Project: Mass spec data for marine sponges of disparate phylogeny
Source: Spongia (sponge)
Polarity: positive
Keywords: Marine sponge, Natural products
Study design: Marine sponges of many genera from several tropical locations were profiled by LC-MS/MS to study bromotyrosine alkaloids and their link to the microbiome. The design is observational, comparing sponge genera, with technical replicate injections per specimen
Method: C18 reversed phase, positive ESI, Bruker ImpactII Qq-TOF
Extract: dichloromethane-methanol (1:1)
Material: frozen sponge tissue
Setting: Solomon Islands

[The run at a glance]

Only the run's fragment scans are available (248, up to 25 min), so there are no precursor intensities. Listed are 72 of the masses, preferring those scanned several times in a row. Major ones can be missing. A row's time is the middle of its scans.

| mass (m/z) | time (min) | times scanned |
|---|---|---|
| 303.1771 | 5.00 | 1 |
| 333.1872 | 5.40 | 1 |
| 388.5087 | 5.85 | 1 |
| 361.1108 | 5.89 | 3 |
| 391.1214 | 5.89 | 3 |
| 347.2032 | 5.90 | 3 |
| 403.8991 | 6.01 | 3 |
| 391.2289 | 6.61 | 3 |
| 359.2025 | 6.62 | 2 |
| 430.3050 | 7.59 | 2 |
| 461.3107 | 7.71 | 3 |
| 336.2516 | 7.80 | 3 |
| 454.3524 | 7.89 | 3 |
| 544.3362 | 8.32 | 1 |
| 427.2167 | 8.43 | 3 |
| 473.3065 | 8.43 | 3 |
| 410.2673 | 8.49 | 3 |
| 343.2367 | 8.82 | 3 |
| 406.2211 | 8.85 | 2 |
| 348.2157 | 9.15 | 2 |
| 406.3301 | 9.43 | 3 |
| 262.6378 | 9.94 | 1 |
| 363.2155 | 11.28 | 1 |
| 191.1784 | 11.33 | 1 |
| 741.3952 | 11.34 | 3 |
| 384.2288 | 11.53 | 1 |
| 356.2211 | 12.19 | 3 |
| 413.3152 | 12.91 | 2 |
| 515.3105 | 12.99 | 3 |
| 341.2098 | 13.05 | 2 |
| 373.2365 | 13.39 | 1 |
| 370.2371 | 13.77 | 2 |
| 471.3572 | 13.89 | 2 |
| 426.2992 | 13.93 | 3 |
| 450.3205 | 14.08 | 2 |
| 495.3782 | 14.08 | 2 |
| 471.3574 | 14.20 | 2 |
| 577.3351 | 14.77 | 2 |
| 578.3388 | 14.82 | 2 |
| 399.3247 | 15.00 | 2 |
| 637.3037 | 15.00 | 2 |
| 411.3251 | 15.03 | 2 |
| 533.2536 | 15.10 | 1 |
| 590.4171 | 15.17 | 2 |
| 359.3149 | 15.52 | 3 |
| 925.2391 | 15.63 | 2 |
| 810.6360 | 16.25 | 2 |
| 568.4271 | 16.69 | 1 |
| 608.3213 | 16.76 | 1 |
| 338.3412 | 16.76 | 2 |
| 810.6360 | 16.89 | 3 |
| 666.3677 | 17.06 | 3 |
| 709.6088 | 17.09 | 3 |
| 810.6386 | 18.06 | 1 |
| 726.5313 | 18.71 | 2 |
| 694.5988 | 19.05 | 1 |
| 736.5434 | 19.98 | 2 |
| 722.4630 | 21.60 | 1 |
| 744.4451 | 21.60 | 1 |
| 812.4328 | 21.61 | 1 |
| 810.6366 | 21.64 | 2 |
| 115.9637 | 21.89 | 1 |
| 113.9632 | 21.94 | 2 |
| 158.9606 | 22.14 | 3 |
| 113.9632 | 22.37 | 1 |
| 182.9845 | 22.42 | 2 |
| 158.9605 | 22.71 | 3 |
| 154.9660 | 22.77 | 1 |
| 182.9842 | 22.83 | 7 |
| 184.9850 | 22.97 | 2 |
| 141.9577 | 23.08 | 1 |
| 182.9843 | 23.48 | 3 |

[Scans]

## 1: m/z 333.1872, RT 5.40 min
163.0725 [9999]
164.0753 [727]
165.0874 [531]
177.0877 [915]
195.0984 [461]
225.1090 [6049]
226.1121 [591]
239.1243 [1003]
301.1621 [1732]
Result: C12H25N6O5+; most likely C12H24N6O5 as [M+H]+. No structure assigned.
Candidates for C12H24N6O5 [M+H]+, with the chance of each: 0.47 COCN(COC)c1nc(NCO)nc(N(COC)COC)n1; 0.30 COCNc1nc(N(CO)COC)nc(N(COC)COC)n1; 0.23 other
Assigned peaks: 195.0984 = C6H15N2O5+ loss of C6H10N4; 239.1243 = C9H15N6O2+; 301.1621 = C11H21N6O4+ loss of CH4O

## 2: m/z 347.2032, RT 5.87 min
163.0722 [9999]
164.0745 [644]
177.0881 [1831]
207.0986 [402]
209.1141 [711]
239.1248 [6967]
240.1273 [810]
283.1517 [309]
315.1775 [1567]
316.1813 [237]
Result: [M+H]+ of C13H26N6O5; best candidate, uncertain: COCNc1nc(N(COC)COC)nc(N(COC)COC)n1. Likely class: Triazines.
Candidates for C13H26N6O5 [M+H]+, with the chance of each: 0.69 COCNc1nc(N(COC)COC)nc(N(COC)COC)n1; 0.31 other
Assigned peaks: 207.0986 = C7H15N2O5+ loss of C6H12N4; 209.1141 = C7H17N2O5+ loss of C6H10N4; 315.1775 = C12H23N6O4+ loss of CH4O

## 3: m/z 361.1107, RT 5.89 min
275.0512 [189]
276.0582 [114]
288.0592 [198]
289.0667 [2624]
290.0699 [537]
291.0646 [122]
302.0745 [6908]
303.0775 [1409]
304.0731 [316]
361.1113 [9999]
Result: Tentatively Kuanoniamine D, CC(=O)NCCc1c2c3c(ccnc3c3ncsc13)-c1ccccc1N2 or a related isomer (C20H16N4OS, [M+H]+). Likely class: Quinolines and derivatives.
Candidates for C20H16N4OS [M+H]+, with the chance of each: 0.40 Kuanoniamine D, CC(=O)NCCc1c2c3c(ccnc3c3ncsc13)-c1ccccc1N2; 0.04 CC(=O)NCCc1c2c3c(ccnc3c3scnc13)-c1ccccc1N2 (in silico); 0.56 other
Assigned peaks: 302.0745 = C18H12N3S+ loss of C2H5NO; 361.1113 = C20H17N4OS+ precursor

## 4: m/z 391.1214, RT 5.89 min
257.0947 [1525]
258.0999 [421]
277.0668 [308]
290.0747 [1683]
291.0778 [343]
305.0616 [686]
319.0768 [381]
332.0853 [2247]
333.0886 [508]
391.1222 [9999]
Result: [M+H]+ of C21H18N4O2S; best candidate, uncertain: Shermilamine B, CC(=O)NCCc1c2c(c3nccc4c3c1Nc1ccccc1-4)N=C(O)CS2. Likely class: Quinolines and derivatives.
Candidates for C21H18N4O2S [M+H]+, with the chance of each: 0.53 Shermilamine B, CC(=O)NCCc1c2c(c3nccc4c3c1Nc1ccccc1-4)N=C(O)CS2; 0.47 other
Assigned peaks: 257.0947 = C19H13O+ loss of C2H6N4OS; 277.0668 = C18H13OS+ loss of C3H6N4O; 290.0747 = C17H12N3S+ loss of C4H7NO2; 305.0616 = C19H13O2S+ loss of C2H6N4; 332.0853 = C19H14N3OS+ loss of C2H5NO; 391.1222 = C21H19N4O2S+ precursor

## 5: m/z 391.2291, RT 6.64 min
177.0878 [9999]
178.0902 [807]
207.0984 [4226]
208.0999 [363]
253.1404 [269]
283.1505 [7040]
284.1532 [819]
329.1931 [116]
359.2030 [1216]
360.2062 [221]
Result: Putatively Hexa(methoxymethyl)melamine (C15H30N6O6, [M+H]+): COCN(COC)c1nc(N(COC)COC)nc(N(COC)COC)n1. Compound class: Organonitrogen compounds.
Assigned peaks: 253.1404 = C9H21N2O6+ loss of C6H10N4; 329.1931 = C13H25N6O4+ loss of C2H6O2; 359.2030 = C14H27N6O5+ loss of CH4O

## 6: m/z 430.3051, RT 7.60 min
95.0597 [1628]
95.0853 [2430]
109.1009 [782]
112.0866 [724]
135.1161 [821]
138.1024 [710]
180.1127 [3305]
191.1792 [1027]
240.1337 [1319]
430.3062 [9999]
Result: C25H40N3O3+; most likely C25H39N3O3 as [M+H]+. No structure assigned.
Assigned peaks: 95.0597 = C5H7N2+; 95.0853 = C7H11+; 109.1009 = C8H13+; 112.0866 = C5H10N3+; 135.1161 = C10H15+; 138.1024 = C7H12N3+; 180.1127 = C9H14N3O+; 191.1792 = C14H23+; 240.1337 = C11H18N3O3+ loss of C14H22; 430.3062 = C25H40N3O3+ precursor

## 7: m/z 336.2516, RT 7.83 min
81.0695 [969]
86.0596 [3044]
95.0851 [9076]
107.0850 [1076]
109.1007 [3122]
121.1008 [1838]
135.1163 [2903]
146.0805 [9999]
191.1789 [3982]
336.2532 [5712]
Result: C20H34NO3+; most likely C20H33NO3 as [M+H]+. No structure assigned.
Assigned peaks: 81.0695 = C6H9+; 86.0596 = C4H8NO+; 95.0851 = C7H11+; 107.0850 = C8H11+; 109.1007 = C8H13+; 121.1008 = C9H13+; 135.1163 = C10H15+; 146.0805 = C6H12NO3+ loss of C14H22; 191.1789 = C14H23+ loss of C6H11NO3; 336.2532 = C20H34NO3+ precursor

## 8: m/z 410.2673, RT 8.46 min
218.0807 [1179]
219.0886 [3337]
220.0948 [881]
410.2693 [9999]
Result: C26H36NO3+; most likely C26H35NO3 as [M+H]+. No structure assigned. This scan alone may not settle the call.
Assigned peaks: 218.0807 = C12H12NO3+ loss of C14H24; 410.2693 = C26H36NO3+ precursor

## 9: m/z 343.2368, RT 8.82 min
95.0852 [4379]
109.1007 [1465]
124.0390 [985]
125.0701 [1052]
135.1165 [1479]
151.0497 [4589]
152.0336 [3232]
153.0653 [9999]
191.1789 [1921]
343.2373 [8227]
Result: C21H31N2O2+; most likely C21H30N2O2 as [M+H]+. No structure assigned.
Candidates for C21H30N2O2 [M+H]+, with the chance of each: 0.46 C=C1CCCC2C1(C)CCC(C)C2(C)CC1=C(N)C(=O)C=C(N)C1=O; 0.54 other
Assigned peaks: 95.0852 = C7H11+; 109.1007 = C8H13+; 124.0390 = C6H6NO2+; 125.0701 = C6H9N2O+; 135.1165 = C10H15+; 151.0497 = C7H7N2O2+ loss of C14H24; 153.0653 = C7H9N2O2+ loss of C14H22; 191.1789 = C14H23+ loss of C7H8N2O2; 343.2373 = C21H31N2O2+ precursor

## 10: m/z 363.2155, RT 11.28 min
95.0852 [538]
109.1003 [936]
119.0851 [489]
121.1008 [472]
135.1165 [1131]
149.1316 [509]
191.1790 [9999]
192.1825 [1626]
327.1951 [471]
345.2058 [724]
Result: C21H31O5+; most likely C21H30O5 as [M+H]+. No structure assigned.
Assigned peaks: 95.0852 = C7H11+; 109.1003 = C8H13+; 119.0851 = C9H11+; 121.1008 = C9H13+; 135.1165 = C10H15+; 149.1316 = C11H17+; 191.1790 = C14H23+ loss of C7H8O5; 327.1951 = C21H27O3+ loss of 2 H2O; 345.2058 = C21H29O4+ loss of H2O

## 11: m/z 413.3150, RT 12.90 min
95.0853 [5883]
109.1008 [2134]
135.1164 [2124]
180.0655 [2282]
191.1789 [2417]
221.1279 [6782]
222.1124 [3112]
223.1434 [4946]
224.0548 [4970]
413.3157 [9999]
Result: Tentatively C=C1CCCC2C1(C)CCC(C)C2(C)CC1=C(O)C(N)=CC(=NCC(C)CC)C1=O or a related isomer (C26H40N2O2, [M+H]+).
Candidates for C26H40N2O2 [M+H]+, with the chance of each: 0.18 C=C1CCCC2C1(C)CCC(C)C2(C)CC1=C(O)C(N)=CC(=NCC(C)CC)C1=O; 0.17 C=C1CCCC2C1(C)CCC(C)C2(C)CC1=C(O)C(N)=CC(=NCCC(C)C)C1=O; 0.65 other
Assigned peaks: 95.0853 = C7H11+; 109.1008 = C8H13+; 135.1164 = C10H15+; 191.1789 = C14H23+; 221.1279 = C12H17N2O2+ loss of C14H24; 223.1434 = C12H19N2O2+ loss of C14H22; 413.3157 = C26H41N2O2+ precursor

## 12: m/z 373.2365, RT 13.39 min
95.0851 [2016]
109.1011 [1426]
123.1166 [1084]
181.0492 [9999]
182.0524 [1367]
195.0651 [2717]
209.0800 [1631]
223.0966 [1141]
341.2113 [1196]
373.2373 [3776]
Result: C23H33O4+; most likely C23H32O4 as [M+H]+. No structure assigned.
Assigned peaks: 95.0851 = C7H11+; 109.1011 = C8H13+; 123.1166 = C9H15+; 181.0492 = C9H9O4+ loss of C14H24; 195.0651 = C10H11O4+ loss of C13H22; 209.0800 = C11H13O4+ loss of C12H20; 223.0966 = C12H15O4+ loss of C11H18; 341.2113 = C22H29O3+ loss of CH4O; 373.2373 = C23H33O4+ precursor

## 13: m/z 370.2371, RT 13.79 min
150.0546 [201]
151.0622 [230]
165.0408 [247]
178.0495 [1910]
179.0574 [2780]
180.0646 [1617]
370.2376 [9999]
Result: C23H32NO3+; most likely C23H31NO3 as [M+H]+. No structure assigned. Likely class: Benzoxazoles.
Assigned peaks: 150.0546 = C8H8NO2+; 178.0495 = C9H8NO3+ loss of C14H24; 180.0646 = C9H10NO3+ loss of C14H22; 370.2376 = C23H32NO3+ precursor

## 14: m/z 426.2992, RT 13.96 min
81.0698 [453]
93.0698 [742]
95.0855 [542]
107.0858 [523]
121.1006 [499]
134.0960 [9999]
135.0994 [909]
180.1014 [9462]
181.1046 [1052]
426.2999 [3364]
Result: C27H40NO3+; most likely C27H39NO3 as [M+H]+. No structure assigned.
Candidates for C27H39NO3 [M+H]+, with the chance of each: 0.44 Spongidepsin, C#CCCCC1CC(C)CCC(C)CC(C)C(=O)N(C)C(Cc2ccccc2)C(=O)O1; 0.56 other
Assigned peaks: 81.0698 = C6H9+; 93.0698 = C7H9+; 95.0855 = C7H11+; 107.0858 = C8H11+; 121.1006 = C9H13+; 134.0960 = C9H12N+; 180.1014 = C10H14NO2+; 426.2999 = C27H40NO3+ precursor

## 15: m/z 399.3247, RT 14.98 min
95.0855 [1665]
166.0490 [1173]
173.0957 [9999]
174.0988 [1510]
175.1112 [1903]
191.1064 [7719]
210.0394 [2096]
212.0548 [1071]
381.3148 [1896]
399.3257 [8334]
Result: C27H43O2+; most likely C27H42O2 as [M+H]+. No structure assigned. Likely class: Steroids and steroid derivatives.
Candidates for C27H42O2 [M+H]+, with the chance of each: 0.11 CC(C)CCCC(C)C1CCC2C3=C(CCC21C)C1(C)CCC(O)CC1=CC3=O; 0.03 CC1=C(C=CC2=CCCC3(C)C2CCC3C(C)CCCC(C)C)CC(O)CC1=O; 0.86 other
Assigned peaks: 95.0855 = C7H11+; 173.0957 = C12H13O+; 175.1112 = C12H15O+; 191.1064 = C12H15O2+; 381.3148 = C27H41O+ loss of H2O; 399.3257 = C27H43O2+ precursor

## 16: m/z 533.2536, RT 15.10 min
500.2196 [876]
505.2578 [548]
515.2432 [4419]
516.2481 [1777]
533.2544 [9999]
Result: C33H33N4O3+; most likely C33H32N4O3 as [M+H]+. No structure assigned. Likely class: Tetrapyrroles and derivatives. This scan alone may not settle the call.
Assigned peaks: 505.2578 = C32H33N4O2+ loss of CO; 515.2432 = C33H31N4O2+ loss of H2O; 533.2544 = C33H33N4O3+ precursor

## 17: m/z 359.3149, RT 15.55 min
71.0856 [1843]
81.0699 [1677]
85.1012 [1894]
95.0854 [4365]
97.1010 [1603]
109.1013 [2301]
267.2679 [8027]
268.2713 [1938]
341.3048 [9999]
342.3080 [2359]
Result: C21H42O4, [M+H]+: MG 18:0 or an isomer (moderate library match). Belongs to monoacylglycerol.
Assigned peaks: 71.0856 = C5H11+; 81.0699 = C6H9+; 85.1012 = C6H13+; 95.0854 = C7H11+; 97.1010 = C7H13+; 109.1013 = C8H13+; 267.2679 = C18H35O+ loss of C3H8O3; 341.3048 = C21H41O3+ loss of H2O

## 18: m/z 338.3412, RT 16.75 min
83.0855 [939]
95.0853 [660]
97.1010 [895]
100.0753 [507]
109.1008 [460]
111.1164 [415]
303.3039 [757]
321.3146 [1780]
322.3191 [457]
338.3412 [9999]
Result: C22H44NO+; most likely C22H43NO as [M+H]+. No structure assigned. Likely class: Fatty Acyls.
Assigned peaks: 83.0855 = C6H11+; 95.0853 = C7H11+; 97.1010 = C7H13+; 100.0753 = C5H10NO+; 109.1008 = C8H13+; 111.1164 = C8H15+; 303.3039 = C22H39+ loss of H2O + NH3; 321.3146 = C22H41O+ loss of NH3; 338.3412 = C22H44NO+ precursor

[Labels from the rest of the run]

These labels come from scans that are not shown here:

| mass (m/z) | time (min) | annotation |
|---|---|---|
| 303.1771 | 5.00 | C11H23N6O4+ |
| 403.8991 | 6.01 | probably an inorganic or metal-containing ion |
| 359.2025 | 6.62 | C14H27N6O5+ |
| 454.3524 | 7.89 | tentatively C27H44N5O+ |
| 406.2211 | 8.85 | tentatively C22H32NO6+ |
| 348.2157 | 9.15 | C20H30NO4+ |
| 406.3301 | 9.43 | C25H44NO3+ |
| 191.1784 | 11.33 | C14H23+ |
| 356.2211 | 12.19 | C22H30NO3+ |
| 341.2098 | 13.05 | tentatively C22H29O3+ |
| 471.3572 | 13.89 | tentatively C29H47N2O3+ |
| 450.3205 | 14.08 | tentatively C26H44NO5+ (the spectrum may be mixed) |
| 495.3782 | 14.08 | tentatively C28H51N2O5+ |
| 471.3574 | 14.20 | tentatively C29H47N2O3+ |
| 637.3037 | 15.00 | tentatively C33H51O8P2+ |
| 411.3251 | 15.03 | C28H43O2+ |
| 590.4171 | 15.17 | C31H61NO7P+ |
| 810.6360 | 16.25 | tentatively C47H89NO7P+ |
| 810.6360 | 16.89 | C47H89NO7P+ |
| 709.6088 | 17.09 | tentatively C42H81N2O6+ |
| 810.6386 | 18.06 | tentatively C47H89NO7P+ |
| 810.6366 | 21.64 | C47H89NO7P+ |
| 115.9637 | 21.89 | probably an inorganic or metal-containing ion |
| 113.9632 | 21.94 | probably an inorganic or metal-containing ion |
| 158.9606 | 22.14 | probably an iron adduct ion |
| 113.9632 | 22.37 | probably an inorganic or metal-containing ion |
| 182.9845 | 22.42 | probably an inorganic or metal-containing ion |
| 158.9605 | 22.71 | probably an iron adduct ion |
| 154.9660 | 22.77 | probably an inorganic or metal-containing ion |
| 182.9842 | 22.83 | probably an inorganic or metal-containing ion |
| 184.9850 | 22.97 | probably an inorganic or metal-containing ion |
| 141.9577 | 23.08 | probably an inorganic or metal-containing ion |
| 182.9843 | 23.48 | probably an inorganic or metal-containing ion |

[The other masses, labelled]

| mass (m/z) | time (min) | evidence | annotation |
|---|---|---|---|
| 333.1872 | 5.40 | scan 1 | probably C12H24N6O5 [M+H]+ |
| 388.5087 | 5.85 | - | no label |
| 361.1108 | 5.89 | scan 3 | tentatively Kuanoniamine D or an isomer, C20H16N4OS [M+H]+ |
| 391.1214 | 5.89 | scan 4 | tentatively Shermilamine B, C21H18N4O2S [M+H]+ |
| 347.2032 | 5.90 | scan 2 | tentatively COCNc1nc(N(COC)COC)nc(N(COC)COC)n1, C13H26N6O5 [M+H]+, usually a lab contaminant |
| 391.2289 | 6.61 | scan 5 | putatively Hexa(methoxymethyl)melamine, C15H30N6O6 [M+H]+, usually a lab contaminant |
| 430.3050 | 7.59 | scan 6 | probably C25H39N3O3 [M+H]+ |
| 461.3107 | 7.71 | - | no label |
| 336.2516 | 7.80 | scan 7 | probably C20H33NO3 [M+H]+ |
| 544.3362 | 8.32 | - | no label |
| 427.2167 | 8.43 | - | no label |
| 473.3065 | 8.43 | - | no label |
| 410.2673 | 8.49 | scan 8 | probably C26H35NO3 [M+H]+ |
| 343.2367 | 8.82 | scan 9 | probably C21H30N2O2 [M+H]+ |
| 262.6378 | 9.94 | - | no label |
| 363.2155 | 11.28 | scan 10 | probably C21H30O5 [M+H]+ |
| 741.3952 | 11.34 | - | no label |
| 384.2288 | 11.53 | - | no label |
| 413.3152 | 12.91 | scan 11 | tentatively C=C1CCCC2C1(C)CCC(C)C2(C)CC1=C(O)C(N)=CC(=NCC(C)CC)C1=O or an isomer, C26H40N2O2 [M+H]+ |
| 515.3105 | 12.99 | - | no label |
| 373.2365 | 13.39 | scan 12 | probably C23H32O4 [M+H]+ |
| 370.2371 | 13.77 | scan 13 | probably C23H31NO3 [M+H]+ |
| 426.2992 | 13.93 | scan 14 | probably C27H39NO3 [M+H]+ |
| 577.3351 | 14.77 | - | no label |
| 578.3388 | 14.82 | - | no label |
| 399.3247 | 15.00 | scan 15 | probably C27H42O2 [M+H]+ |
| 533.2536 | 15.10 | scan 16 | probably C33H32N4O3 [M+H]+ |
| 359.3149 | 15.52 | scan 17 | tentatively MG 18:0 or an isomer, C21H42O4 [M+H]+ |
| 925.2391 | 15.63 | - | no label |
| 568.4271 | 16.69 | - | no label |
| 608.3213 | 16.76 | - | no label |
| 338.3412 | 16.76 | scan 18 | probably C22H43NO [M+H]+ |
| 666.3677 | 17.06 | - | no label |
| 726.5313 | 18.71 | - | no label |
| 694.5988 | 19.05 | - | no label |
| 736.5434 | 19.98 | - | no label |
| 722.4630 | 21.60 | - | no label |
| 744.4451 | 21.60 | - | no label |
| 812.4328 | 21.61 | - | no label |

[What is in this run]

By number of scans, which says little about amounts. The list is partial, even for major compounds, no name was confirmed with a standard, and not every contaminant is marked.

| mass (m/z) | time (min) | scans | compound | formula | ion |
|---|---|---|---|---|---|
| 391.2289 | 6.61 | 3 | putatively Hexa(methoxymethyl)melamine, usually a lab contaminant | C15H30N6O6 | [M+H]+ |
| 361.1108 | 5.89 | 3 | tentatively Kuanoniamine D or an isomer | C20H16N4OS | [M+H]+ |
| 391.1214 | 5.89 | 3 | tentatively Shermilamine B | C21H18N4O2S | [M+H]+ |
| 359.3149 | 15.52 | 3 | tentatively MG 18:0 or an isomer | C21H42O4 | [M+H]+ |
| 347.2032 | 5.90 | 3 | tentatively COCNc1nc(N(COC)COC)nc(N(COC)COC)n1, usually a lab contaminant | C13H26N6O5 | [M+H]+ |
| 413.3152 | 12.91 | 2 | tentatively C=C1CCCC2C1(C)CCC(C)C2(C)CC1=C(O)C(N)=CC(=NCC(C)CC)C1=O or an isomer | C26H40N2O2 | [M+H]+ |